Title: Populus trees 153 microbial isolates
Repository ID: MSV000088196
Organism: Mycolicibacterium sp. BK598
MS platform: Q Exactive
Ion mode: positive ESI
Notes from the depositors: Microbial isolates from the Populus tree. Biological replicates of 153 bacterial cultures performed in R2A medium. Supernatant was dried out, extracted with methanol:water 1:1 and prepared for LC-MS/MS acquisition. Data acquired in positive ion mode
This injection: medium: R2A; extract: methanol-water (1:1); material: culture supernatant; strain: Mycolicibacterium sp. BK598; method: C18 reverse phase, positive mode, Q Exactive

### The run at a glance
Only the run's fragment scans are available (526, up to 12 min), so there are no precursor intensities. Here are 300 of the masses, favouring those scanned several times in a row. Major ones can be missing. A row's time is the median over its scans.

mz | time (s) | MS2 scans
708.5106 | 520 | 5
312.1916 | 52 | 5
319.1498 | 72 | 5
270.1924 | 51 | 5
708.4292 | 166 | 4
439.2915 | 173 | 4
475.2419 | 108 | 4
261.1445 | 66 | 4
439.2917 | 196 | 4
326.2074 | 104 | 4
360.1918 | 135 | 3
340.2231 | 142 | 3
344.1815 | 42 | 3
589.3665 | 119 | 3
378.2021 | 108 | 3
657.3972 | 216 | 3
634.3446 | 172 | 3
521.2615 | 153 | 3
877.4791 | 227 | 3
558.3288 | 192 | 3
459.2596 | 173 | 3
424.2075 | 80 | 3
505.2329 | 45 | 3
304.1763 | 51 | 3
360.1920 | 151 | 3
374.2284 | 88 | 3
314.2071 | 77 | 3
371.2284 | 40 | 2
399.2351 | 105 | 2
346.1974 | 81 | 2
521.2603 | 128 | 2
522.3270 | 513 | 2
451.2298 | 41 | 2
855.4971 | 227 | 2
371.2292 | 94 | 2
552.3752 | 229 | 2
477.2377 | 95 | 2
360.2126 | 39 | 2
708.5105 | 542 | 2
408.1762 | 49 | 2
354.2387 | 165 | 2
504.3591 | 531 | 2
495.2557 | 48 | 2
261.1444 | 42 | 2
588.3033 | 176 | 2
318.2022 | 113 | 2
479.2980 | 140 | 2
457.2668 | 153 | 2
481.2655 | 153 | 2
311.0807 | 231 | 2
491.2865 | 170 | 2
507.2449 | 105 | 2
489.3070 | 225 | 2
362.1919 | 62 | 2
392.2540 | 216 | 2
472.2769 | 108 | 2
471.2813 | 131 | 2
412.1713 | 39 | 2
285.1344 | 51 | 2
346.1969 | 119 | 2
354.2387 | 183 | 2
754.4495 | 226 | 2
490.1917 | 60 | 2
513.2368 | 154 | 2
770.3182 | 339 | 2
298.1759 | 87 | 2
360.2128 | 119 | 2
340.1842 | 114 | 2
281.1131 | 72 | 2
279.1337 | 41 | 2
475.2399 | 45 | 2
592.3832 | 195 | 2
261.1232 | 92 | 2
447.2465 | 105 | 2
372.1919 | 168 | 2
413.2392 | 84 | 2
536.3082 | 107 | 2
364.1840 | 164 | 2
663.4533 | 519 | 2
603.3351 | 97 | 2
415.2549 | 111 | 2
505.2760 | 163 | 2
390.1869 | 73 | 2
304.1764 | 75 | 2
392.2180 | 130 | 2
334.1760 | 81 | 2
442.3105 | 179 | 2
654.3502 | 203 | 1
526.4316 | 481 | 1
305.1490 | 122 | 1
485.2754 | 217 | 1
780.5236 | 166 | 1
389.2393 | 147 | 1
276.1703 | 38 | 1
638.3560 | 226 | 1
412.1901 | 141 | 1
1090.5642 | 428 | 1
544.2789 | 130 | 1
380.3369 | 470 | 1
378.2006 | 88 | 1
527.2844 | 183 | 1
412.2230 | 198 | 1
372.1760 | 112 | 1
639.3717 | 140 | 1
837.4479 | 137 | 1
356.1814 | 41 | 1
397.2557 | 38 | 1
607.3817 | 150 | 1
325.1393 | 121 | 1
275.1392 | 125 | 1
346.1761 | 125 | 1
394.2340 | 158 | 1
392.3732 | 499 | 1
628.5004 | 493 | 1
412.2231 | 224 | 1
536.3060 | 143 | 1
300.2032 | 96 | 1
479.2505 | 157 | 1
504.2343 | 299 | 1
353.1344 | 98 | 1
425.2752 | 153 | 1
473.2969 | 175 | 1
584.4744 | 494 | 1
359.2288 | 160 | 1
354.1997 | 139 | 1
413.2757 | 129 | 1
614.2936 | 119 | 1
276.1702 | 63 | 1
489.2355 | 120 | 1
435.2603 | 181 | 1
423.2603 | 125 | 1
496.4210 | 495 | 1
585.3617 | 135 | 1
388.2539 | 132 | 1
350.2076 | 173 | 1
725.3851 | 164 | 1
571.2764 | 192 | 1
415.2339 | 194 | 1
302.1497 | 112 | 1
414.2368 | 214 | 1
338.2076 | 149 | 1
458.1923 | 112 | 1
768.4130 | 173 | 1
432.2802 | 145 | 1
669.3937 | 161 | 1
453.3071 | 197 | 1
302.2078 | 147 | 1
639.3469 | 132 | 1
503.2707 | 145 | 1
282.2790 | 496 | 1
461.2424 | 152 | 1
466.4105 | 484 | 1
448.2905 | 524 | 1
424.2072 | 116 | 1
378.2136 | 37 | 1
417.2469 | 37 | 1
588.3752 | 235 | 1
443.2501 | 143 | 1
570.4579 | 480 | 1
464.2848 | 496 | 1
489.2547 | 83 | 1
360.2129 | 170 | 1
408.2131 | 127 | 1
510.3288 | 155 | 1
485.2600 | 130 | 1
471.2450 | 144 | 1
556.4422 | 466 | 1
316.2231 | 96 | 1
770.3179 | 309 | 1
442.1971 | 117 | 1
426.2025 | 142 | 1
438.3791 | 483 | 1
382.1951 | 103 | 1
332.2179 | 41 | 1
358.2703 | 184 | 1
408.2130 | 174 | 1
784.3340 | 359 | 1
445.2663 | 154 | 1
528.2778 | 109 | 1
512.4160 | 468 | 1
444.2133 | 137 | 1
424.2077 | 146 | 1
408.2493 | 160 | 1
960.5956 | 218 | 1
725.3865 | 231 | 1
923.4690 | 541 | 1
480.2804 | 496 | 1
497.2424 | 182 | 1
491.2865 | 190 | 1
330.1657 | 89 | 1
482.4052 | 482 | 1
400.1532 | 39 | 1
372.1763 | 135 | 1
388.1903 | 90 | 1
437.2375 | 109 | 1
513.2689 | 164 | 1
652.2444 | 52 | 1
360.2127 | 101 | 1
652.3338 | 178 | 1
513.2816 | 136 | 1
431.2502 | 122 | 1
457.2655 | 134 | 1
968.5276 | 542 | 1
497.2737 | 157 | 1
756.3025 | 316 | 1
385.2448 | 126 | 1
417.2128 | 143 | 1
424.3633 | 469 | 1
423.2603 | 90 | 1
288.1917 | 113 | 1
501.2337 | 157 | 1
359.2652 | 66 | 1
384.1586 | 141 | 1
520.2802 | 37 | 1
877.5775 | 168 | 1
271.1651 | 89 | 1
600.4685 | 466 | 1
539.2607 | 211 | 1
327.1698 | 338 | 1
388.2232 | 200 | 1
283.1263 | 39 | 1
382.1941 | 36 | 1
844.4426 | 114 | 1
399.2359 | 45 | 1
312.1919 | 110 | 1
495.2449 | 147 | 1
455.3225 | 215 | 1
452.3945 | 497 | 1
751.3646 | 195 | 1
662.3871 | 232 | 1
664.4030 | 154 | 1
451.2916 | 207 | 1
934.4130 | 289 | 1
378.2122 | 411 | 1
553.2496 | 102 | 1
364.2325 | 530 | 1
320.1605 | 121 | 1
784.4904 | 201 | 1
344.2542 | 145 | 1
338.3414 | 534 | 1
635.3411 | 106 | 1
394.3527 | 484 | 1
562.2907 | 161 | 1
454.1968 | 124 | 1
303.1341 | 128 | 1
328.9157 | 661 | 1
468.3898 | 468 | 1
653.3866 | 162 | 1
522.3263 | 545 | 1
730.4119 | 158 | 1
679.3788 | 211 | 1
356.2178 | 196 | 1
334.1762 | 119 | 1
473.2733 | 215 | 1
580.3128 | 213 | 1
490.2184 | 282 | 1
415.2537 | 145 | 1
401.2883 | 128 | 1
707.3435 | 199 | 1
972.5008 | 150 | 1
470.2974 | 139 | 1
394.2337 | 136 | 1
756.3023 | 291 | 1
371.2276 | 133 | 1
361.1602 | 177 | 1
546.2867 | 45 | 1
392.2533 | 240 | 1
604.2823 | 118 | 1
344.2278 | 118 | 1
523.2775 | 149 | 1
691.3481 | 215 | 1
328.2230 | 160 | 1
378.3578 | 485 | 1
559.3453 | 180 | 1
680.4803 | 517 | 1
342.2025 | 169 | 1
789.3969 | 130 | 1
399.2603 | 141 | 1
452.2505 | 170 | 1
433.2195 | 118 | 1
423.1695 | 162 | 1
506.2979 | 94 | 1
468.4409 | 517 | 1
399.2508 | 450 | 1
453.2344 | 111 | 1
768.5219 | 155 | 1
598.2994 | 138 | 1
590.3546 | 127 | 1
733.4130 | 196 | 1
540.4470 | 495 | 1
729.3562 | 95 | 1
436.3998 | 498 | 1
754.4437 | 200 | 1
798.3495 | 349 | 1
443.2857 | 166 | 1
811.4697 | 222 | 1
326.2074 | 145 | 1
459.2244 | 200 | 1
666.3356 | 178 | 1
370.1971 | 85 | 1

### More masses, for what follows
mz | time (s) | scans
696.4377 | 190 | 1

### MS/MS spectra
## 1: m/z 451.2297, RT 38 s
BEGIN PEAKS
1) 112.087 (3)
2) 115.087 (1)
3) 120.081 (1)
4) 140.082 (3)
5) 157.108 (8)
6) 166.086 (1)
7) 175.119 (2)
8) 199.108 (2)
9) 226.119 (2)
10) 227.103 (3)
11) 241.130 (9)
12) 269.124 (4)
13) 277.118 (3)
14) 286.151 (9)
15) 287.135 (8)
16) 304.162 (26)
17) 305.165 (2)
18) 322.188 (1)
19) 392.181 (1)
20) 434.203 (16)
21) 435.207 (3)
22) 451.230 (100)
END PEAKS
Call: [M+H]+ of C20H30N6O6; a weak lead is Arg-Glu-Phe, NC(N)=NCCCC(N)C(=O)NC(CCC(=O)O)C(=O)NC(Cc1ccccc1)C(=O)O or something close to it.
Possible structures for C20H30N6O6 [M+H]+ (probability):
Arg-Glu-Phe, NC(N)=NCCCC(N)C(=O)NC(CCC(=O)O)C(=O)NC(Cc1ccccc1)C(=O)O: 0.22
other: 0.78
Peak assignments:
112.087 C5H10N3+
120.081 C8H10N+
140.082 C6H10N3O+
157.108 C6H13N4O+
166.086 C9H12NO2+
175.119 C6H15N4O2+
199.108 C9H15N2O3+
226.119 C10H16N3O3+
227.103 C10H15N2O4+
241.130 C10H17N4O3+
269.124 C11H17N4O4+
277.118 C14H17N2O4+
286.151 C11H20N5O4+
287.135 C11H19N4O5+
304.162 C11H22N5O5+
322.188 C15H24N5O3+
392.181 C19H26N3O6+
434.203 C20H28N5O6+
451.230 C20H31N6O6+ precursor

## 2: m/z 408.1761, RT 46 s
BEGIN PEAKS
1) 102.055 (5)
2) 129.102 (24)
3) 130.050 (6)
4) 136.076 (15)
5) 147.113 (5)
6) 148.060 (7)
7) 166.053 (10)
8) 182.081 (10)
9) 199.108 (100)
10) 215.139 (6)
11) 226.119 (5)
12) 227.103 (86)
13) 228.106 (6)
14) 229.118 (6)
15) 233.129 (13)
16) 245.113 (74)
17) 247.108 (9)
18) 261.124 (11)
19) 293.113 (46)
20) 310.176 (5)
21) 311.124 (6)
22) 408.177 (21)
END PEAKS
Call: [M+H]+ of C19H25N3O7; a weak lead is Pro-Glu-Tyr, O=C(O)CCC(NC(=O)C1CCCN1)C(=O)NC(Cc1ccc(O)cc1)C(=O)O or something close to it.
Possible structures for C19H25N3O7 [M+H]+ (probability):
Pro-Glu-Tyr, O=C(O)CCC(NC(=O)C1CCCN1)C(=O)NC(Cc1ccc(O)cc1)C(=O)O: 0.30
other: 0.70
Peak assignments:
102.055 C4H8NO2+
129.102 C6H13N2O+
130.050 C5H8NO3+
136.076 C8H10NO+
147.113 C6H15N2O2+
148.060 C5H10NO4+
182.081 C9H12NO3+
199.108 C9H15N2O3+
215.139 C10H19N2O3+
226.119 C10H16N3O3+
227.103 C10H15N2O4+
229.118 C10H17N2O4+
233.129 C13H17N2O2+
245.113 C10H17N2O5+
247.108 C13H15N2O3+
261.124 C14H17N2O3+
293.113 C14H17N2O5+
310.176 C15H24N3O4+
311.124 C14H19N2O6+
408.177 C19H26N3O7+ precursor

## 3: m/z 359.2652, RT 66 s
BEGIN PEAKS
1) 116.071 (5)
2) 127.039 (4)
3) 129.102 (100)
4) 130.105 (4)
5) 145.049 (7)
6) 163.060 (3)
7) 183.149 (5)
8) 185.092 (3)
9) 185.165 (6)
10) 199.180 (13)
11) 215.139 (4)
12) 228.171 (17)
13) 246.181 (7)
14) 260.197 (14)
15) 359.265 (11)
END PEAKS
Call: [M+H]+ of C17H34N4O4; a weak lead is Ile-Lys-Val, CCC(C)C(N)C(=O)NC(CCCCN)C(=O)NC(C(=O)O)C(C)C or something close to it.
Peak assignments:
116.071 C5H10NO2+
127.039 C6H7O3+
129.102 C6H13N2O+
145.049 C6H9O4+
183.149 C10H19N2O+
185.165 C10H21N2O+
199.180 C11H23N2O+
228.171 C11H22N3O2+
246.181 C11H24N3O3+
260.197 C12H26N3O3+
359.265 C17H35N4O4+ precursor

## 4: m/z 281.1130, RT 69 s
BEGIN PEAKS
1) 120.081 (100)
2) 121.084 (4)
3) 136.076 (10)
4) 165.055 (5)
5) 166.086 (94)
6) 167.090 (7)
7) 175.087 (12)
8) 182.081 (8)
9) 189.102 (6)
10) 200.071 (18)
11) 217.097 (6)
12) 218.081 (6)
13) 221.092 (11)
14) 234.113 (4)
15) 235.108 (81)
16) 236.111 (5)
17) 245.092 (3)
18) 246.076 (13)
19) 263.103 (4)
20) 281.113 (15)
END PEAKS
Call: Asp-Phe, C13H16N2O5, [M+H]+, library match (level 2). SMILES NC(CC(=O)O)C(=O)NC(Cc1ccccc1)C(=O)O.
Peak assignments:
120.081 C8H10N+ phenylalanine immonium
166.086 C9H12NO2+
175.087 C10H11N2O+
189.102 C11H13N2O+
200.071 C12H10NO2+
217.097 C12H13N2O2+
218.081 C12H12NO3+
221.092 C11H13N2O3+
235.108 C12H15N2O3+
245.092 C13H13N2O3+
246.076 C13H12NO4+
263.103 C13H15N2O4+
281.113 C13H17N2O5+ precursor

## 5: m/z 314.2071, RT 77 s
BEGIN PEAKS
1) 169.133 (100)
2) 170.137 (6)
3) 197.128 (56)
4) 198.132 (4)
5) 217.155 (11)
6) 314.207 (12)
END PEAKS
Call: Likely Pro-Val-Val, CC(C)C(NC(=O)C(NC(=O)C1CCCN1)C(C)C)C(=O)O or a close isomer (C15H27N3O4, [M+H]+).
Peak assignments:
169.133 C9H17N2O+
197.128 C10H17N2O2+
217.155 C10H21N2O3+
314.207 C15H28N3O4+ precursor

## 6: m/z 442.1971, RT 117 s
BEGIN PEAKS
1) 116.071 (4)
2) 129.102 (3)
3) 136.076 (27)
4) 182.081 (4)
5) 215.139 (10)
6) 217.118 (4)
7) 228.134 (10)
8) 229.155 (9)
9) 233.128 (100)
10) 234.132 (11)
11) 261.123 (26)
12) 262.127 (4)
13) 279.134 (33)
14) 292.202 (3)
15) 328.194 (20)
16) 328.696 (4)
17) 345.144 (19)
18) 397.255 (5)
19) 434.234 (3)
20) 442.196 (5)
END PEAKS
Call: [M+H]+ of C23H27N3O6; a weak lead is Pro-Tyr-Tyr, O=C(O)C(Cc1ccc(O)cc1)NC(=O)C(Cc1ccc(O)cc1)NC(=O)C1CCCN1 or something close to it.
Possible structures for C23H27N3O6 [M+H]+ (probability):
Pro-Tyr-Tyr, O=C(O)C(Cc1ccc(O)cc1)NC(=O)C(Cc1ccc(O)cc1)NC(=O)C1CCCN1: 0.38
other: 0.62
Peak assignments:
116.071 C5H10NO2+
136.076 C8H10NO+
215.139 C10H19N2O3+
228.134 C10H18N3O3+
229.155 C11H21N2O3+
233.128 C13H17N2O2+
261.123 C14H17N2O3+
279.134 C14H19N2O4+
345.144 C18H21N2O5+
442.196 C23H28N3O6+ precursor

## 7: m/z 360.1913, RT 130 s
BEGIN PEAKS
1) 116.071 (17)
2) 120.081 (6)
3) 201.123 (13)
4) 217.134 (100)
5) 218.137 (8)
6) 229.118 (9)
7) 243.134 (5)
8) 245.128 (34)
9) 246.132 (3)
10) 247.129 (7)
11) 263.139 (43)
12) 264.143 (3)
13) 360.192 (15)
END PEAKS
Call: Likely Pro-Phe-Pro, O=C(NC(Cc1ccccc1)C(=O)N1CCCC1C(=O)O)C1CCCN1 or a close isomer (C19H25N3O4, [M+H]+). Class: Polypeptides.
Peak assignments:
116.071 C5H10NO2+
120.081 C8H10N+
201.123 C9H17N2O3+
217.134 C13H17N2O+
229.118 C10H17N2O4+
243.134 C11H19N2O4+
245.128 C14H17N2O2+
263.139 C14H19N2O3+
360.192 C19H26N3O4+ precursor

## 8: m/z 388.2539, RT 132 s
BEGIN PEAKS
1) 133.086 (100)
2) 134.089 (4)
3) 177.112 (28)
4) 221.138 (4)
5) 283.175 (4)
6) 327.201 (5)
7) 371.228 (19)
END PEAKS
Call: [M+NH4]+ of C16H34O9: Octaethylene glycol, OCCOCCOCCOCCOCCOCCOCCOCCO. Class: Organooxygen compounds.
Possible structures for C16H34O9 [M+NH4]+ (probability):
Octaethylene glycol, OCCOCCOCCOCCOCCOCCOCCOCCO: 0.91
other: 0.09
Peak assignments:
133.086 C6H13O3+
177.112 C8H17O4+
283.175 C12H27O7+
327.201 C14H31O8+
371.228 C16H35O9+

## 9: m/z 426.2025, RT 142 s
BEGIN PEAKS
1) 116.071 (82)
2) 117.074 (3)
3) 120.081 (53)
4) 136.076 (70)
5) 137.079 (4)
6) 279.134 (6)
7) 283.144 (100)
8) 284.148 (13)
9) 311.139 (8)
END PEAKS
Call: Likely Phe-Tyr-Pro, NC(Cc1ccccc1)C(=O)NC(Cc1ccc(O)cc1)C(=O)N1CCCC1C(=O)O or a close isomer (C23H27N3O5, [M+H]+).
Peak assignments:
116.071 C5H10NO2+
120.081 C8H10N+
136.076 C8H10NO+
279.134 C14H19N2O4+
283.144 C17H19N2O2+
311.139 C18H19N2O3+

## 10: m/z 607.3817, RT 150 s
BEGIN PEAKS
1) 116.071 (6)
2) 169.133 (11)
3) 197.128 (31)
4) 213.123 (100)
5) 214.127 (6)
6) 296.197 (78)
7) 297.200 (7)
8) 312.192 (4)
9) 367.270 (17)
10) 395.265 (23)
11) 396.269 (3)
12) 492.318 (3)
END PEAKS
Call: [M+H]+ of C30H50N6O7; a weak lead is CC(C)C(NC(=O)C1CCCN1)C(=O)NC(C(=O)NC(C(=O)N1CCCC1C(=O)N1CCCC1C(=O)O)C(C)C)C(C)C or something close to it. Class: Polypeptides.
Peak assignments:
116.071 C5H10NO2+
169.133 C9H17N2O+
197.128 C10H17N2O2+
213.123 C10H17N2O3+
296.197 C15H26N3O3+
395.265 C20H35N4O4+

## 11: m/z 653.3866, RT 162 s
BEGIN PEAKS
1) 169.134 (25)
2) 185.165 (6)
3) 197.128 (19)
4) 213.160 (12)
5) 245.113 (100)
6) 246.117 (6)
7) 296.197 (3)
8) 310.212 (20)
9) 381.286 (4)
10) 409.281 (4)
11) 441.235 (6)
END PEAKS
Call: [M+H]+ of C31H52N6O9; a weak lead is CC(C)CC(NC(=O)C(N)C(C)C)C(=O)N1CCCC1C(=O)NC(C(=O)N1CCCC1C(=O)NC(CCC(=O)O)C(=O)O)C(C)C or something close to it.
Peak assignments:
169.134 C9H17N2O+
185.165 C10H21N2O+
197.128 C10H17N2O2+
213.160 C11H21N2O2+
245.113 C10H17N2O5+
310.212 C16H28N3O3+
441.235 C20H33N4O7+

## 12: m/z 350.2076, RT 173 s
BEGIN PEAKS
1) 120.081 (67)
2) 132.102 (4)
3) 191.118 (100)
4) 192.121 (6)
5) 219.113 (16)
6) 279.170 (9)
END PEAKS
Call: [M+H]+ of C18H27N3O4; a weak lead is Ala-Phe-Leu, CC(C)CC(NC(=O)C(Cc1ccccc1)NC(=O)C(C)N)C(=O)O or something close to it.
Possible structures for C18H27N3O4 [M+H]+ (probability):
Ala-Phe-Leu, CC(C)CC(NC(=O)C(Cc1ccccc1)NC(=O)C(C)N)C(=O)O: 0.11
Ala-Phe-Ile, CCC(C)C(NC(=O)C(Cc1ccccc1)NC(=O)C(C)N)C(=O)O: 0.06
other: 0.83
Peak assignments:
120.081 C8H10N+
132.102 C6H14NO2+
191.118 C11H15N2O+
219.113 C12H15N2O2+
279.170 C15H23N2O3+

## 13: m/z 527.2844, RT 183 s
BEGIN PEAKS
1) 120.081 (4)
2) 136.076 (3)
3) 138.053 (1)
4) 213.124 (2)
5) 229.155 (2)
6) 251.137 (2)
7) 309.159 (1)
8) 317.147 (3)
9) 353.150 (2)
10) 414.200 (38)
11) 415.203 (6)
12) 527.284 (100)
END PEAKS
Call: [M+Na]+ of C26H40N4O6; a weak lead is Neuromedin N (1-4), CCC(C)C(N)C(=O)N1CCCC1C(=O)NC(Cc1ccc(O)cc1)C(=O)NC(C(=O)O)C(C)CC or something close to it. This ion alone may not settle the call.
Peak assignments:
120.081 C8H10N+
136.076 C8H10NO+
213.124 C10H17N2O3+
229.155 C11H21N2O3+
251.137 C11H20N2NaO3+
414.200 C20H29N3NaO5+
527.284 C26H40N4NaO6+ precursor

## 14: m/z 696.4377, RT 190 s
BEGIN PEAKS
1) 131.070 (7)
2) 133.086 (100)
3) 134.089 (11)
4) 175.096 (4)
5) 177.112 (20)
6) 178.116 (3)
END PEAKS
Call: [M+NH4]+ of C30H62O16; best candidate, uncertain: HO-PEG15-OH, OCCOCCOCCOCCOCCOCCOCCOCCOCCOCCOCCOCCOCCOCCOCCO.
Possible structures for C30H62O16 [M+NH4]+ (probability):
HO-PEG15-OH, OCCOCCOCCOCCOCCOCCOCCOCCOCCOCCOCCOCCOCCOCCOCCO: 0.61
other: 0.39
Peak assignments:
131.070 C6H11O3+
133.086 C6H13O3+
175.096 C8H15O4+
177.112 C8H17O4+

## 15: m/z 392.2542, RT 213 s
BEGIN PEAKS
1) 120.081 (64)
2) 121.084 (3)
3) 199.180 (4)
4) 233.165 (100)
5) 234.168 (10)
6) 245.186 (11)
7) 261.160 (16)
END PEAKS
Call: [M+H]+ of C21H33N3O4; a weak lead is Phe-Leu-Leu, CC(C)CC(NC(=O)C(CC(C)C)NC(=O)C(N)Cc1ccccc1)C(=O)O or something close to it. Class: Polypeptides.
Possible structures for C21H33N3O4 [M+H]+ (probability):
Phe-Leu-Leu, CC(C)CC(NC(=O)C(CC(C)C)NC(=O)C(N)Cc1ccccc1)C(=O)O: 0.34
Phe-Leu-Ile, CCC(C)C(NC(=O)C(CC(C)C)NC(=O)C(N)Cc1ccccc1)C(=O)O: 0.14
Phe-Ile-Leu, CCC(C)C(NC(=O)C(N)Cc1ccccc1)C(=O)NC(CC(C)C)C(=O)O: 0.08
Phe-Ile-Ile, CCC(C)C(NC(=O)C(NC(=O)C(N)Cc1ccccc1)C(C)CC)C(=O)O: 0.05
other: 0.39
Peak assignments:
120.081 C8H10N+
199.180 C11H23N2O+
233.165 C14H21N2O+
245.186 C12H25N2O3+
261.160 C15H21N2O2+

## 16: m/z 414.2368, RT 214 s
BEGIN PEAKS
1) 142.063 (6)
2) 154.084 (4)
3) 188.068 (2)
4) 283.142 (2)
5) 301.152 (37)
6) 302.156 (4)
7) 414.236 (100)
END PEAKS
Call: Elutes with scan 15, and together they fit one molecule, C21H33N3O4, as [M+H]+ there and [M+Na]+ here. Going by this scan only: [M+Na]+ of C21H33N3O4; a weak lead is Phe-Leu-Ile, CCC(C)C(NC(=O)C(CC(C)C)NC(=O)C(N)Cc1ccccc1)C(=O)O or something close to it.
Peak assignments:
142.063 C8H9NNa+
154.084 C6H13NNaO2+
188.068 C9H11NNaO2+
283.142 C15H20N2NaO2+
301.152 C15H22N2NaO3+
414.236 C21H33N3NaO4+ precursor

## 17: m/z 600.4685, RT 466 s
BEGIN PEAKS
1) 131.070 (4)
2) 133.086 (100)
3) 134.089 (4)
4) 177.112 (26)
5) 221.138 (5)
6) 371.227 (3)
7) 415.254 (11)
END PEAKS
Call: Likely Polidocanol, CCCCCCCCCCCCOCCOCCOCCOCCOCCOCCOCCOCCOCCO or a close isomer (C30H62O10, [M+NH4]+). Class: Organooxygen compounds.
Peak assignments:
133.086 C6H13O3+
177.112 C8H17O4+
221.138 C10H21O5+
415.254 C18H39O10+

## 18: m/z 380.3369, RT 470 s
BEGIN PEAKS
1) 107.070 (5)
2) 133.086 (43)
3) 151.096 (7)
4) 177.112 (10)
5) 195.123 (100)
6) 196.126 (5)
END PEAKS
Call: [M+NH4]+ of C20H42O5; a weak lead is 3,6,9,12-Tetraoxatetracosan-1-ol, CCCCCCCCCCCCOCCOCCOCCOCCO or something close to it. Class: Organooxygen compounds.
Peak assignments:
107.070 C4H11O3+
151.096 C6H15O4+
195.123 C8H19O5+

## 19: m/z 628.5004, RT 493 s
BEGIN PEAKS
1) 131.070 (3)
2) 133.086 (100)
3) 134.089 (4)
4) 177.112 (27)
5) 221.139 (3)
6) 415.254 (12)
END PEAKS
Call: [M+NH4]+ of C32H66O10; a weak lead is CCCCCCCCCCCCCCOCCOCCOCCOCCOCCOCCOCCOCCOCCO or something close to it. Class: Organooxygen compounds.
Peak assignments:
133.086 C6H13O3+
177.112 C8H17O4+
415.254 C18H39O10+

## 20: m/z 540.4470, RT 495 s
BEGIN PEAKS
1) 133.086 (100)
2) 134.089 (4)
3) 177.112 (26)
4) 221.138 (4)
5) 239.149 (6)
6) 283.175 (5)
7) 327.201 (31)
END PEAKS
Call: [M+NH4]+ of C28H58O8; a weak lead is CCCCCCCCCCCCCCOCCOCCOCCOCCOCCOCCOCCO or something close to it.
Peak assignments:
239.149 C10H23O6+
283.175 C12H27O7+
327.201 C14H31O8+

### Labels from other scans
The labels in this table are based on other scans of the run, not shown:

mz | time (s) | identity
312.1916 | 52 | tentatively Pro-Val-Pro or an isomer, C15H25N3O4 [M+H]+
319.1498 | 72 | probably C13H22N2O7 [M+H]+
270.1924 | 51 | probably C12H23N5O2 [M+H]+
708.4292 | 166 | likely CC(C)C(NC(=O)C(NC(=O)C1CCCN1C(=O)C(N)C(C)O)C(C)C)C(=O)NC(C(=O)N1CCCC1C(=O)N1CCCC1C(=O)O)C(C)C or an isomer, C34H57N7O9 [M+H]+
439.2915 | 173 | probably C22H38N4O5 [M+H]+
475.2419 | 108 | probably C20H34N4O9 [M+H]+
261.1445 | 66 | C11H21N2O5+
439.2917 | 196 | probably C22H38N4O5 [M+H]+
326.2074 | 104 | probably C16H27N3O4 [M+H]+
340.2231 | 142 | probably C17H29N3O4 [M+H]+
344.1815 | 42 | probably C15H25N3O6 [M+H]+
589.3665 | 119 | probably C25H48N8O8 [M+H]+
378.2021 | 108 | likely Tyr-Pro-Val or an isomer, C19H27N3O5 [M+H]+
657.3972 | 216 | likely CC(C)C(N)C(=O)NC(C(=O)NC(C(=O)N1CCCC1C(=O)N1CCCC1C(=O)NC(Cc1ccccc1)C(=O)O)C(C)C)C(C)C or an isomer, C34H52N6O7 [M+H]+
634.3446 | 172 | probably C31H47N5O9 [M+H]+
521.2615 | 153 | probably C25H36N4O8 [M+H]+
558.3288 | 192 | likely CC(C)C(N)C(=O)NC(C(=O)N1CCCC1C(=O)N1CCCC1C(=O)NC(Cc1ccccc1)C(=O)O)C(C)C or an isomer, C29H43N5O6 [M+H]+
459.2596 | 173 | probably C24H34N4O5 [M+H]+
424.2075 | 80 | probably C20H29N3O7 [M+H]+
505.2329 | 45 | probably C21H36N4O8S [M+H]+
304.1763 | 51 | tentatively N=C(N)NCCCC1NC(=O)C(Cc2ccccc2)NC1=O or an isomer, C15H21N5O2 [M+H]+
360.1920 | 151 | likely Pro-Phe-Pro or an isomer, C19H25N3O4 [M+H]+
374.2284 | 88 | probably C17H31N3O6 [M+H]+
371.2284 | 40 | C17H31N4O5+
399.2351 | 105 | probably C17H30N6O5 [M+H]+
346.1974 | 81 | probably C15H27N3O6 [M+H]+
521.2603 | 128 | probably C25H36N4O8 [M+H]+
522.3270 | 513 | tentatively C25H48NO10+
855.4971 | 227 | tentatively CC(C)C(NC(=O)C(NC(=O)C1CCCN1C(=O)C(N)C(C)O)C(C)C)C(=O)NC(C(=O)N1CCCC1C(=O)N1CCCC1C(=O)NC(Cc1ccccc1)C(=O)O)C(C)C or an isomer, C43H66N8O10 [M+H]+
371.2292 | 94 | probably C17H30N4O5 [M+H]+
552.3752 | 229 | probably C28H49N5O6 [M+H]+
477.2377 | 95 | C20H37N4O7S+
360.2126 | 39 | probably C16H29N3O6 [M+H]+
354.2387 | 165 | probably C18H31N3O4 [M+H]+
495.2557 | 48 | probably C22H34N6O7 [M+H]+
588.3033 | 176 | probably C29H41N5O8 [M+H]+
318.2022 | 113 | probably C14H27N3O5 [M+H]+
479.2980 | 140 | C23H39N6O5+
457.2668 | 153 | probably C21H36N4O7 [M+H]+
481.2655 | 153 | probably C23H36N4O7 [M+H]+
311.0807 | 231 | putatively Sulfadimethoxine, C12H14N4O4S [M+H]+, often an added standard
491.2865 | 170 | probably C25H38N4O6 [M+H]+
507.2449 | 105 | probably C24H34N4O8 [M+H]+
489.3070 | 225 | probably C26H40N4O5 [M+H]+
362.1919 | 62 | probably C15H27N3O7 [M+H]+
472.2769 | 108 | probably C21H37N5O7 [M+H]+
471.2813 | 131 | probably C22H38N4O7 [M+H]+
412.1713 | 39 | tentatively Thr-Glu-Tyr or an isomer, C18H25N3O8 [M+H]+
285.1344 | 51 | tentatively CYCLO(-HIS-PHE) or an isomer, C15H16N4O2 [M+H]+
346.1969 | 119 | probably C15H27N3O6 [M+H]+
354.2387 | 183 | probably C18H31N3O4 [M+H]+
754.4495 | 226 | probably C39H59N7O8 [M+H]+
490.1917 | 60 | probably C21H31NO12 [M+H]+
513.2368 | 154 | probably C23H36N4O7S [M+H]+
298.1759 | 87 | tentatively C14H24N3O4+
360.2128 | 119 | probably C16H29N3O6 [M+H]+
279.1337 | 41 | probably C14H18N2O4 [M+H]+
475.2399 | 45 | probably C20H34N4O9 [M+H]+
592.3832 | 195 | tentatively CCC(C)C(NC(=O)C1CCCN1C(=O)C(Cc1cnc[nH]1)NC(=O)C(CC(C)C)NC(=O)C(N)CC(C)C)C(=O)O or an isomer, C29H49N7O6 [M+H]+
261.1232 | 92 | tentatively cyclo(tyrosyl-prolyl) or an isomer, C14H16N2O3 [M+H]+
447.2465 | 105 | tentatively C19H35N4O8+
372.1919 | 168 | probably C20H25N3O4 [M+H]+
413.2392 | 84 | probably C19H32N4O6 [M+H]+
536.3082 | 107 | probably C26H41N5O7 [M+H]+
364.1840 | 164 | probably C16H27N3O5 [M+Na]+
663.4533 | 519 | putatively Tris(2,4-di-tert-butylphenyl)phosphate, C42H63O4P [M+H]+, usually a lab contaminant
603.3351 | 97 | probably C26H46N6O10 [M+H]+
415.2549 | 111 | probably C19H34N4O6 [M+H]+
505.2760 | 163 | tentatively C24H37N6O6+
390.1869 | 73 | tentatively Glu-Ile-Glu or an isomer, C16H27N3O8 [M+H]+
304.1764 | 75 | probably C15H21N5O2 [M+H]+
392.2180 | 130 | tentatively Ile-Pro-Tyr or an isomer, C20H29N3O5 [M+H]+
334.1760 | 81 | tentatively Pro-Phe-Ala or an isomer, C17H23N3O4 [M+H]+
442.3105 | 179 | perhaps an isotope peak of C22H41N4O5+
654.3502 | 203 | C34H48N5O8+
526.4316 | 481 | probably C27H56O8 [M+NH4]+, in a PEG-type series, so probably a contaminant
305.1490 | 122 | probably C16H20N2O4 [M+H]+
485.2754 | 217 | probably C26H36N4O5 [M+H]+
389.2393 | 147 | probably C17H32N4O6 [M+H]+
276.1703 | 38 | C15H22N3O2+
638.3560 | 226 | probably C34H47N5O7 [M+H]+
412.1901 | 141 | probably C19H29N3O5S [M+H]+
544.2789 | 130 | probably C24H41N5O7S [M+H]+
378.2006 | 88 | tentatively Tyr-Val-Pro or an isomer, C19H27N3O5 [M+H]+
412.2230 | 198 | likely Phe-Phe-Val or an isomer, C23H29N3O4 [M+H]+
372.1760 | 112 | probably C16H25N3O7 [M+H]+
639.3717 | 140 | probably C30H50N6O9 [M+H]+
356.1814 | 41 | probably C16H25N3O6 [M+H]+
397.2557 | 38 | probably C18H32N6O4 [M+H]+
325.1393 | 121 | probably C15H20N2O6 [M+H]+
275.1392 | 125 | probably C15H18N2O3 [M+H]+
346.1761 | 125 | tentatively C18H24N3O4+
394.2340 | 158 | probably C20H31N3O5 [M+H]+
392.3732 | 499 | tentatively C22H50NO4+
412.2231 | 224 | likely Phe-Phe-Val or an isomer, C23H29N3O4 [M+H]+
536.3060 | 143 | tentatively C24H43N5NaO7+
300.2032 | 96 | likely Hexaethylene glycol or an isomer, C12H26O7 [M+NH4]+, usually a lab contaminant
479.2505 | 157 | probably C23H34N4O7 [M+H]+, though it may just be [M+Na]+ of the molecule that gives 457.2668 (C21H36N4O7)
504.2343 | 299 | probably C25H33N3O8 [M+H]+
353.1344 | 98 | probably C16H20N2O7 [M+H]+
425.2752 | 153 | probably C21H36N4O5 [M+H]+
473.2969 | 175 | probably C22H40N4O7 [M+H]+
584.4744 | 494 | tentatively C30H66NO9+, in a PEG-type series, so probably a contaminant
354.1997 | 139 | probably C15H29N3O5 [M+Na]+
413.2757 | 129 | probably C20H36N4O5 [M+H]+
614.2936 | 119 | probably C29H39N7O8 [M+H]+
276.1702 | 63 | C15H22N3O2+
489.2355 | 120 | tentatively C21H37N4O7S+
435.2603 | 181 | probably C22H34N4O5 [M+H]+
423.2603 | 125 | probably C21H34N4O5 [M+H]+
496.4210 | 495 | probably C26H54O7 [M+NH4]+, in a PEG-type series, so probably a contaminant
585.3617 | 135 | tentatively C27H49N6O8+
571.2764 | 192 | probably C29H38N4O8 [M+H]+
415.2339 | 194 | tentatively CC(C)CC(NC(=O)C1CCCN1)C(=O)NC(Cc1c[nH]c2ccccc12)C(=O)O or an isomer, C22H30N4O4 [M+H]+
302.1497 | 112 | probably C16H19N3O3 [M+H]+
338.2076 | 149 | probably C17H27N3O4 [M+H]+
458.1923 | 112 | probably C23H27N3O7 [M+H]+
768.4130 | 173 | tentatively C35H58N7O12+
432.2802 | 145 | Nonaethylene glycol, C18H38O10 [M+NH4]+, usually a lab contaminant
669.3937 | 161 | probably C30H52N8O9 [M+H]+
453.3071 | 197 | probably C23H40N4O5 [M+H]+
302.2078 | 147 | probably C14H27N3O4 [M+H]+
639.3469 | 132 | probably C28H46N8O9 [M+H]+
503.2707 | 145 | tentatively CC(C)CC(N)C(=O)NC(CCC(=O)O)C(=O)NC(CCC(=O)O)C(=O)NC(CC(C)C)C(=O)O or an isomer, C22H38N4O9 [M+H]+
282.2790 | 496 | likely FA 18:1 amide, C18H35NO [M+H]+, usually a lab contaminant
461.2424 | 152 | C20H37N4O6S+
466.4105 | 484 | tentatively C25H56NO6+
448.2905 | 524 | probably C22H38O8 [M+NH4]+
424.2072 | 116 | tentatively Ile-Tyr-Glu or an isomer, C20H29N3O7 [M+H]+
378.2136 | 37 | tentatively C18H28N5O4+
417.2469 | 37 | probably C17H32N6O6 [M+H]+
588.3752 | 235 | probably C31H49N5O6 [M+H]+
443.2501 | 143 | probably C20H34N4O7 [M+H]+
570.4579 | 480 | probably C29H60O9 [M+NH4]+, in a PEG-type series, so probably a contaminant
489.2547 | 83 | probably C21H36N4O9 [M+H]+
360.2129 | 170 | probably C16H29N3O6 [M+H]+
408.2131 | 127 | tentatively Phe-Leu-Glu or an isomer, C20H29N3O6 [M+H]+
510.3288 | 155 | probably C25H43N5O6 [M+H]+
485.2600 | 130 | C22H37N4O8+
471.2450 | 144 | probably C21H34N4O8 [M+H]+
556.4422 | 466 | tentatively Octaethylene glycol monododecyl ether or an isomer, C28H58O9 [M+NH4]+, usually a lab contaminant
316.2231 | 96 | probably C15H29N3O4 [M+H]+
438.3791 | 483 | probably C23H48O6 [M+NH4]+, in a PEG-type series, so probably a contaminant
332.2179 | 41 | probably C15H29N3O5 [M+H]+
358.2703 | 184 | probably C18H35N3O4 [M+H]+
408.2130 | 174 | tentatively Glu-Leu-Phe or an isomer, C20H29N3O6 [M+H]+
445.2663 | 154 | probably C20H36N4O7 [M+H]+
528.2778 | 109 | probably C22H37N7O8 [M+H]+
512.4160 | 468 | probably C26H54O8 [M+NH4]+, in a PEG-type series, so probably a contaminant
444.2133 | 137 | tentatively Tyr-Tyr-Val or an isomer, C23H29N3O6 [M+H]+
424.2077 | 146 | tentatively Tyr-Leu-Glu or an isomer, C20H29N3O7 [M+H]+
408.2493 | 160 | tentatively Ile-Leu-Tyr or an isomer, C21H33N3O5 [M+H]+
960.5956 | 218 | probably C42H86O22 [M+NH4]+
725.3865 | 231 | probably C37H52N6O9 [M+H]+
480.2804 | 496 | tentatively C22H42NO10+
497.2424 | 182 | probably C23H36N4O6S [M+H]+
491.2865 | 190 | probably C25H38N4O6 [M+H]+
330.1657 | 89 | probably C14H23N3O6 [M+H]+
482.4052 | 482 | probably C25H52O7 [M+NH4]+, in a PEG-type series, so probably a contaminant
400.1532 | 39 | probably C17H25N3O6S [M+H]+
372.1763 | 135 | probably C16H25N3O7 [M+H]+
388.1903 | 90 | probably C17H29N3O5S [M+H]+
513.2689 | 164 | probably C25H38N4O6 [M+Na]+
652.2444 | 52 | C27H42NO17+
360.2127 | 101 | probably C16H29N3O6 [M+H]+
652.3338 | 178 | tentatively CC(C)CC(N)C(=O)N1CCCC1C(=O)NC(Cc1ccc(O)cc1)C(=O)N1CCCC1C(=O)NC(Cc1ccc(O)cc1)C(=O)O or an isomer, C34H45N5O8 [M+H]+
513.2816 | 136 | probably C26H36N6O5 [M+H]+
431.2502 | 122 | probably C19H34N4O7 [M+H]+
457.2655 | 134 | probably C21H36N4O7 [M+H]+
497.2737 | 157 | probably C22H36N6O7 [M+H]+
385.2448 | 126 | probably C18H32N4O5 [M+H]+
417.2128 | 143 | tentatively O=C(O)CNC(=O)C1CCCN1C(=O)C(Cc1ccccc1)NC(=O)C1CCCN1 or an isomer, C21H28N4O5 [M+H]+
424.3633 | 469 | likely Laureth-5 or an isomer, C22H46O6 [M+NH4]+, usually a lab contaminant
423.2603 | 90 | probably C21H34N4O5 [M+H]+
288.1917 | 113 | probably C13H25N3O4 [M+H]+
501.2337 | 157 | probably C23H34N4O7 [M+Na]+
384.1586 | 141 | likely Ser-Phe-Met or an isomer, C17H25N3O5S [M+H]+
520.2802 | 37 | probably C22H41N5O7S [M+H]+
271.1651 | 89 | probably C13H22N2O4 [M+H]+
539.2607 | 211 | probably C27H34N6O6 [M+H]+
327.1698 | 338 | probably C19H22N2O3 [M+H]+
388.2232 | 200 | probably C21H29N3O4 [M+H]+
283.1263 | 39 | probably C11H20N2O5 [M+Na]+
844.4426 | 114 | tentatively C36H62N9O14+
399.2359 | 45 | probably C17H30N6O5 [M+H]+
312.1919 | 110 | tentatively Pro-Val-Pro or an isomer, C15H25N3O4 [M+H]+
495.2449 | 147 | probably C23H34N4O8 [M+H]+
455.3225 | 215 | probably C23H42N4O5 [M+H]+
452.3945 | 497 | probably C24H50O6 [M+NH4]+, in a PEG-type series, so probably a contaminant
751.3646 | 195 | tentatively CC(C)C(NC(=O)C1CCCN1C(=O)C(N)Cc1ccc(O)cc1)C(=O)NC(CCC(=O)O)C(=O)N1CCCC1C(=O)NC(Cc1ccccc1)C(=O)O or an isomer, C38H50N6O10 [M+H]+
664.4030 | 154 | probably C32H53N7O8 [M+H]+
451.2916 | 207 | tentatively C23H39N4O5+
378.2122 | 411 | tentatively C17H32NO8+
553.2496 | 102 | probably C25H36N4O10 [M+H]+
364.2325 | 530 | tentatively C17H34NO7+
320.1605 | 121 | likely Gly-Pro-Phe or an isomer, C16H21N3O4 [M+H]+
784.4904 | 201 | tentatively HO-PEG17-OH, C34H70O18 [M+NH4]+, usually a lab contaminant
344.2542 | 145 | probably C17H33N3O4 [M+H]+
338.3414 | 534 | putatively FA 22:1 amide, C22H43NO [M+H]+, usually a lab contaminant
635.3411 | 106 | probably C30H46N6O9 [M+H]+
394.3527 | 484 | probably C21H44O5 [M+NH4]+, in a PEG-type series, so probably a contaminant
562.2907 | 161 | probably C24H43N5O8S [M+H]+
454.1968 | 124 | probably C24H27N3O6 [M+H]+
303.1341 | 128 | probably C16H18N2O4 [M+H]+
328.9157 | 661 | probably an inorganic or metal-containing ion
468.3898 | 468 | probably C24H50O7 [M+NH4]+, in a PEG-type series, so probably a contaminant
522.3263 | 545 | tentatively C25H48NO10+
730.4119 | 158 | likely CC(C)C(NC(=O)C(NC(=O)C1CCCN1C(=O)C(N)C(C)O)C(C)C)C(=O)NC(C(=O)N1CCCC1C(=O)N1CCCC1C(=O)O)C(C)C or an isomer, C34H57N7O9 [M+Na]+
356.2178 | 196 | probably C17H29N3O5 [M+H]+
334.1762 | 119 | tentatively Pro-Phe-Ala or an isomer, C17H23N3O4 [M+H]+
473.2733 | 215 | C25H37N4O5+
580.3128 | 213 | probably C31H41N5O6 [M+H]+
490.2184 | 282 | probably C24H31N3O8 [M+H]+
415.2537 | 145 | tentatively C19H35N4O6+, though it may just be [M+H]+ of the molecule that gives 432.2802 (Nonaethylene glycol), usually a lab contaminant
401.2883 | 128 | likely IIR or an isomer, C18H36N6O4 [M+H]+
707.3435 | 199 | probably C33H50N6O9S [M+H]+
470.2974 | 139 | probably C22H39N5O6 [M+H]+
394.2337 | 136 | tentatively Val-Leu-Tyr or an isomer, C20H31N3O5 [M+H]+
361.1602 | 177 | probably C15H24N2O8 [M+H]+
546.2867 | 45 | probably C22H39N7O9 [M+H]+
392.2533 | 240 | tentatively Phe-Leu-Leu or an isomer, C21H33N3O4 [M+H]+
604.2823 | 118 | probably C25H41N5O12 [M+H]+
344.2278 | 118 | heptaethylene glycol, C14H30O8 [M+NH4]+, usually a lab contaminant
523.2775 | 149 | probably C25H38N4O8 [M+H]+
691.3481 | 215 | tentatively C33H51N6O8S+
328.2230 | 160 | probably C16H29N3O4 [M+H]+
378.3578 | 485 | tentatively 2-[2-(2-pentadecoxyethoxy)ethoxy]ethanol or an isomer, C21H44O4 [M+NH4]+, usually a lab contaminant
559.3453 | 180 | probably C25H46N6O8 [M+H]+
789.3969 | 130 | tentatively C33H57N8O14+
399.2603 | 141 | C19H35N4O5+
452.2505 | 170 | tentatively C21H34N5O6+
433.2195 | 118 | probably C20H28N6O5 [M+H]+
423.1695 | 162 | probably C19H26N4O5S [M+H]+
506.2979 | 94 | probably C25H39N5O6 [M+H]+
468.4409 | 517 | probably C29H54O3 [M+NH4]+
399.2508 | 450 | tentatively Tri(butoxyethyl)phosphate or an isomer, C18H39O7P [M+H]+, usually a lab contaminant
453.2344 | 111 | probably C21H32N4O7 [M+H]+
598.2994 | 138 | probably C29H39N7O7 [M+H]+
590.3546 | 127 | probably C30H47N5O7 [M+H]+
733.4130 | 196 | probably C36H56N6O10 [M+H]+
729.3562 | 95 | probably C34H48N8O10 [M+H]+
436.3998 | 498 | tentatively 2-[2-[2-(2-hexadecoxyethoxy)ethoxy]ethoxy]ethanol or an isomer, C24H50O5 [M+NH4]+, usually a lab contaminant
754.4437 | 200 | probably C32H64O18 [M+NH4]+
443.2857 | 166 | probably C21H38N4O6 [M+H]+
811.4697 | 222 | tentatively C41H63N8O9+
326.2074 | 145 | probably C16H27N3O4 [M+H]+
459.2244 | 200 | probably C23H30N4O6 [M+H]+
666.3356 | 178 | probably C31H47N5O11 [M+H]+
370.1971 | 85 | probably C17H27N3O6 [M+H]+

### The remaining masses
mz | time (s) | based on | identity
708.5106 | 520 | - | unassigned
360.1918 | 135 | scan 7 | likely Pro-Phe-Pro or an isomer, C19H25N3O4 [M+H]+
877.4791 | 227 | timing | probably [M+Na]+ of the molecule that gives 855.4971 (C43H66N8O10)
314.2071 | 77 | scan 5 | likely Pro-Val-Val or an isomer, C15H27N3O4 [M+H]+
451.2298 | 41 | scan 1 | tentatively Arg-Glu-Phe or an isomer, C20H30N6O6 [M+H]+
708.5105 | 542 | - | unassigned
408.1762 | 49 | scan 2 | tentatively Pro-Glu-Tyr or an isomer, C19H25N3O7 [M+H]+
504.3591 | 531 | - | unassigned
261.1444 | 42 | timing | probably [M+H]+ of the molecule that gives 283.1263 (C11H20N2O5)
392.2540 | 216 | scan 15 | tentatively Phe-Leu-Leu or an isomer, C21H33N3O4 [M+H]+
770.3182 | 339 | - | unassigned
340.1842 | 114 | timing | probably [M+Na]+ of the molecule that gives 318.2022 (C14H27N3O5)
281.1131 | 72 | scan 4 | putatively Asp-Phe, C13H16N2O5 [M+H]+
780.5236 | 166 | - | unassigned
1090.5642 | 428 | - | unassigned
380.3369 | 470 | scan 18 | tentatively 3,6,9,12-Tetraoxatetracosan-1-ol or an isomer, C20H42O5 [M+NH4]+, usually a lab contaminant
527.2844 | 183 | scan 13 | tentatively Neuromedin N (1-4) or an isomer, C26H40N4O6 [M+Na]+
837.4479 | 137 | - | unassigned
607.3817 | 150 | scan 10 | tentatively CC(C)C(NC(=O)C1CCCN1)C(=O)NC(C(=O)NC(C(=O)N1CCCC1C(=O)N1CCCC1C(=O)O)C(C)C)C(C)C or an isomer, C30H50N6O7 [M+H]+
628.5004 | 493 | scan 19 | tentatively CCCCCCCCCCCCCCOCCOCCOCCOCCOCCOCCOCCOCCOCCO or an isomer, C32H66O10 [M+NH4]+, usually a lab contaminant
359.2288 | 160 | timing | probably [M+NH4]+ of the molecule that gives 364.1840 (C16H27N3O5)
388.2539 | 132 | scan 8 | Octaethylene glycol, C16H34O9 [M+NH4]+, usually a lab contaminant
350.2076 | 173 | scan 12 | tentatively Ala-Phe-Leu or an isomer, C18H27N3O4 [M+H]+
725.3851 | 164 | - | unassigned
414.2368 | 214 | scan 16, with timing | tentatively Phe-Leu-Ile or an isomer, C21H33N3O4 [M+Na]+, though it may just be [M+Na]+ of the molecule that gives 392.2540 (tentatively Phe-Leu-Leu or an isomer)
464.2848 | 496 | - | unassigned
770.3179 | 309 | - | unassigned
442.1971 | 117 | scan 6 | tentatively Pro-Tyr-Tyr or an isomer, C23H27N3O6 [M+H]+
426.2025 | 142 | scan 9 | likely Phe-Tyr-Pro or an isomer, C23H27N3O5 [M+H]+
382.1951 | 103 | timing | probably [M+Na]+ of the molecule that gives 360.2127 (C16H29N3O6)
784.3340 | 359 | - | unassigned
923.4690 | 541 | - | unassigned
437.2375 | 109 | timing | probably [M+Na]+ of the molecule that gives 415.2549 (C19H34N4O6)
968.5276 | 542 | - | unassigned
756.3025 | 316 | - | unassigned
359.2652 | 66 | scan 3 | tentatively Ile-Lys-Val or an isomer, C17H34N4O4 [M+H]+
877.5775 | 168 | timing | probably [2M+H]+ of the molecule that gives 439.2915 (C22H38N4O5)
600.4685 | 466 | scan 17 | likely Polidocanol or an isomer, C30H62O10 [M+NH4]+, usually a lab contaminant
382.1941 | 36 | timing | probably [M+Na]+ of the molecule that gives 360.2126 (C16H29N3O6)
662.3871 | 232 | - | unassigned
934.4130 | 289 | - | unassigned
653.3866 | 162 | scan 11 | tentatively CC(C)CC(NC(=O)C(N)C(C)C)C(=O)N1CCCC1C(=O)NC(C(=O)N1CCCC1C(=O)NC(CCC(=O)O)C(=O)O)C(C)C or an isomer, C31H52N6O9 [M+H]+
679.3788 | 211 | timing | probably [M+Na]+ of the molecule that gives 657.3972 (C34H52N6O7)
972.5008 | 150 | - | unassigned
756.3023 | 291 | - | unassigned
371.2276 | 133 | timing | probably [M+H]+ of the molecule that gives 388.2539 (Octaethylene glycol), usually a lab contaminant
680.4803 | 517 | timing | probably [M+NH4]+ of the molecule that gives 663.4533 (putatively Tris(2,4-di-tert-butylphenyl)phosphate), usually a lab contaminant
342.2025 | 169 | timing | probably [M+H]+ of the molecule that gives 364.1840 (C16H27N3O5)
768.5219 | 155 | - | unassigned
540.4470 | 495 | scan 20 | tentatively CCCCCCCCCCCCCCOCCOCCOCCOCCOCCOCCOCCO or an isomer, C28H58O8 [M+NH4]+, usually a lab contaminant
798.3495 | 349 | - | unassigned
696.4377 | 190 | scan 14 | tentatively HO-PEG15-OH, C30H62O16 [M+NH4]+, usually a lab contaminant

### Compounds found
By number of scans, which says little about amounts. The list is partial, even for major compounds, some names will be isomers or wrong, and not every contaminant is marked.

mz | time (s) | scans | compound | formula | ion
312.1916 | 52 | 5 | tentatively Pro-Val-Pro or an isomer | C15H25N3O4 | [M+H]+
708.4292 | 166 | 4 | likely CC(C)C(NC(=O)C(NC(=O)C1CCCN1C(=O)C(N)C(C)O)C(C)C)C(=O)NC(C(=O)N1CCCC1C(=O)N1CCCC1C(=O)O)C(C)C or an isomer | C34H57N7O9 | [M+H]+
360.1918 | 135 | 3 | likely Pro-Phe-Pro or an isomer | C19H25N3O4 | [M+H]+
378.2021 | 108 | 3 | likely Tyr-Pro-Val or an isomer | C19H27N3O5 | [M+H]+
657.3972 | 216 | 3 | likely CC(C)C(N)C(=O)NC(C(=O)NC(C(=O)N1CCCC1C(=O)N1CCCC1C(=O)NC(Cc1ccccc1)C(=O)O)C(C)C)C(C)C or an isomer | C34H52N6O7 | [M+H]+
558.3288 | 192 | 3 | likely CC(C)C(N)C(=O)NC(C(=O)N1CCCC1C(=O)N1CCCC1C(=O)NC(Cc1ccccc1)C(=O)O)C(C)C or an isomer | C29H43N5O6 | [M+H]+
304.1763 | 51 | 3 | tentatively N=C(N)NCCCC1NC(=O)C(Cc2ccccc2)NC1=O or an isomer | C15H21N5O2 | [M+H]+
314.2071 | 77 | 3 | likely Pro-Val-Val or an isomer | C15H27N3O4 | [M+H]+
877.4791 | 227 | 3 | tentatively CC(C)C(NC(=O)C(NC(=O)C1CCCN1C(=O)C(N)C(C)O)C(C)C)C(=O)NC(C(=O)N1CCCC1C(=O)N1CCCC1C(=O)NC(Cc1ccccc1)C(=O)O)C(C)C or an isomer | C43H66N8O10 | probably [M+Na]+
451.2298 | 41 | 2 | tentatively Arg-Glu-Phe or an isomer | C20H30N6O6 | [M+H]+
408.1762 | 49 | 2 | tentatively Pro-Glu-Tyr or an isomer | C19H25N3O7 | [M+H]+
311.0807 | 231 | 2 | putatively Sulfadimethoxine, often an added standard | C12H14N4O4S | [M+H]+
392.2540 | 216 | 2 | tentatively Phe-Leu-Leu or an isomer | C21H33N3O4 | [M+H]+
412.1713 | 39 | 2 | tentatively Thr-Glu-Tyr or an isomer | C18H25N3O8 | [M+H]+
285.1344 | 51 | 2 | tentatively CYCLO(-HIS-PHE) or an isomer | C15H16N4O2 | [M+H]+
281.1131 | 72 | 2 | putatively Asp-Phe | C13H16N2O5 | [M+H]+
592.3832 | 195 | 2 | tentatively CCC(C)C(NC(=O)C1CCCN1C(=O)C(Cc1cnc[nH]1)NC(=O)C(CC(C)C)NC(=O)C(N)CC(C)C)C(=O)O or an isomer | C29H49N7O6 | [M+H]+
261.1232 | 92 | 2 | tentatively cyclo(tyrosyl-prolyl) or an isomer | C14H16N2O3 | [M+H]+
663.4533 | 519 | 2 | putatively Tris(2,4-di-tert-butylphenyl)phosphate, usually a lab contaminant | C42H63O4P | [M+H]+
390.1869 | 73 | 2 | tentatively Glu-Ile-Glu or an isomer | C16H27N3O8 | [M+H]+
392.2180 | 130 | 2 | tentatively Ile-Pro-Tyr or an isomer | C20H29N3O5 | [M+H]+
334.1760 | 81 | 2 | tentatively Pro-Phe-Ala or an isomer | C17H23N3O4 | [M+H]+
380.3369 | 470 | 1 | tentatively 3,6,9,12-Tetraoxatetracosan-1-ol or an isomer, usually a lab contaminant | C20H42O5 | [M+NH4]+
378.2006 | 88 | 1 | tentatively Tyr-Val-Pro or an isomer | C19H27N3O5 | [M+H]+
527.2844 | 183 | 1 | tentatively Neuromedin N (1-4) or an isomer | C26H40N4O6 | [M+Na]+
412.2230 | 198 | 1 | likely Phe-Phe-Val or an isomer | C23H29N3O4 | [M+H]+
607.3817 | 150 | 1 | tentatively CC(C)C(NC(=O)C1CCCN1)C(=O)NC(C(=O)NC(C(=O)N1CCCC1C(=O)N1CCCC1C(=O)O)C(C)C)C(C)C or an isomer | C30H50N6O7 | [M+H]+
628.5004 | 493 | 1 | tentatively CCCCCCCCCCCCCCOCCOCCOCCOCCOCCOCCOCCOCCOCCO or an isomer, usually a lab contaminant | C32H66O10 | [M+NH4]+
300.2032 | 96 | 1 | likely Hexaethylene glycol or an isomer, usually a lab contaminant | C12H26O7 | [M+NH4]+
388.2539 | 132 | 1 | Octaethylene glycol, usually a lab contaminant | C16H34O9 | [M+NH4]+
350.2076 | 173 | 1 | tentatively Ala-Phe-Leu or an isomer | C18H27N3O4 | [M+H]+
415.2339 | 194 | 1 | tentatively CC(C)CC(NC(=O)C1CCCN1)C(=O)NC(Cc1c[nH]c2ccccc12)C(=O)O or an isomer | C22H30N4O4 | [M+H]+
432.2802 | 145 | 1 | Nonaethylene glycol, usually a lab contaminant | C18H38O10 | [M+NH4]+
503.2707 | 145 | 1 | tentatively CC(C)CC(N)C(=O)NC(CCC(=O)O)C(=O)NC(CCC(=O)O)C(=O)NC(CC(C)C)C(=O)O or an isomer | C22H38N4O9 | [M+H]+
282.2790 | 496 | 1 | likely FA 18:1 amide, usually a lab contaminant | C18H35NO | [M+H]+
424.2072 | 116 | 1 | tentatively Ile-Tyr-Glu or an isomer | C20H29N3O7 | [M+H]+
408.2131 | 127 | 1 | tentatively Phe-Leu-Glu or an isomer | C20H29N3O6 | [M+H]+
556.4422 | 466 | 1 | tentatively Octaethylene glycol monododecyl ether or an isomer, usually a lab contaminant | C28H58O9 | [M+NH4]+
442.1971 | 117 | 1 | tentatively Pro-Tyr-Tyr or an isomer | C23H27N3O6 | [M+H]+
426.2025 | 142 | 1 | likely Phe-Tyr-Pro or an isomer | C23H27N3O5 | [M+H]+
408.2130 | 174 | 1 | tentatively Glu-Leu-Phe or an isomer | C20H29N3O6 | [M+H]+
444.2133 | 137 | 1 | tentatively Tyr-Tyr-Val or an isomer | C23H29N3O6 | [M+H]+
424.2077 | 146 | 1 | tentatively Tyr-Leu-Glu or an isomer | C20H29N3O7 | [M+H]+
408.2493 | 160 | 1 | tentatively Ile-Leu-Tyr or an isomer | C21H33N3O5 | [M+H]+
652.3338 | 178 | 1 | tentatively CC(C)CC(N)C(=O)N1CCCC1C(=O)NC(Cc1ccc(O)cc1)C(=O)N1CCCC1C(=O)NC(Cc1ccc(O)cc1)C(=O)O or an isomer | C34H45N5O8 | [M+H]+
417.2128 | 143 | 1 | tentatively O=C(O)CNC(=O)C1CCCN1C(=O)C(Cc1ccccc1)NC(=O)C1CCCN1 or an isomer | C21H28N4O5 | [M+H]+
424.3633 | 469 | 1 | likely Laureth-5 or an isomer, usually a lab contaminant | C22H46O6 | [M+NH4]+
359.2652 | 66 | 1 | tentatively Ile-Lys-Val or an isomer | C17H34N4O4 | [M+H]+
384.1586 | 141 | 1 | likely Ser-Phe-Met or an isomer | C17H25N3O5S | [M+H]+
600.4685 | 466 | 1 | likely Polidocanol or an isomer, usually a lab contaminant | C30H62O10 | [M+NH4]+
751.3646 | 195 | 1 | tentatively CC(C)C(NC(=O)C1CCCN1C(=O)C(N)Cc1ccc(O)cc1)C(=O)NC(CCC(=O)O)C(=O)N1CCCC1C(=O)NC(Cc1ccccc1)C(=O)O or an isomer | C38H50N6O10 | [M+H]+
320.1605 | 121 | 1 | likely Gly-Pro-Phe or an isomer | C16H21N3O4 | [M+H]+
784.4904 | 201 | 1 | tentatively HO-PEG17-OH, usually a lab contaminant | C34H70O18 | [M+NH4]+
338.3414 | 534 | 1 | putatively FA 22:1 amide, usually a lab contaminant | C22H43NO | [M+H]+
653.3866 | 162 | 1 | tentatively CC(C)CC(NC(=O)C(N)C(C)C)C(=O)N1CCCC1C(=O)NC(C(=O)N1CCCC1C(=O)NC(CCC(=O)O)C(=O)O)C(C)C or an isomer | C31H52N6O9 | [M+H]+
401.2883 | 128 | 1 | likely IIR or an isomer | C18H36N6O4 | [M+H]+
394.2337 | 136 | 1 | tentatively Val-Leu-Tyr or an isomer | C20H31N3O5 | [M+H]+
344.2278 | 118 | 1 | heptaethylene glycol, usually a lab contaminant | C14H30O8 | [M+NH4]+
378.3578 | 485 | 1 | tentatively 2-[2-(2-pentadecoxyethoxy)ethoxy]ethanol or an isomer, usually a lab contaminant | C21H44O4 | [M+NH4]+
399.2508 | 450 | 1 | tentatively Tri(butoxyethyl)phosphate or an isomer, usually a lab contaminant | C18H39O7P | [M+H]+
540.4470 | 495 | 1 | tentatively CCCCCCCCCCCCCCOCCOCCOCCOCCOCCOCCOCCO or an isomer, usually a lab contaminant | C28H58O8 | [M+NH4]+
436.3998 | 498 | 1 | tentatively 2-[2-[2-(2-hexadecoxyethoxy)ethoxy]ethoxy]ethanol or an isomer, usually a lab contaminant | C24H50O5 | [M+NH4]+
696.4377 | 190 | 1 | tentatively HO-PEG15-OH, usually a lab contaminant | C30H62O16 | [M+NH4]+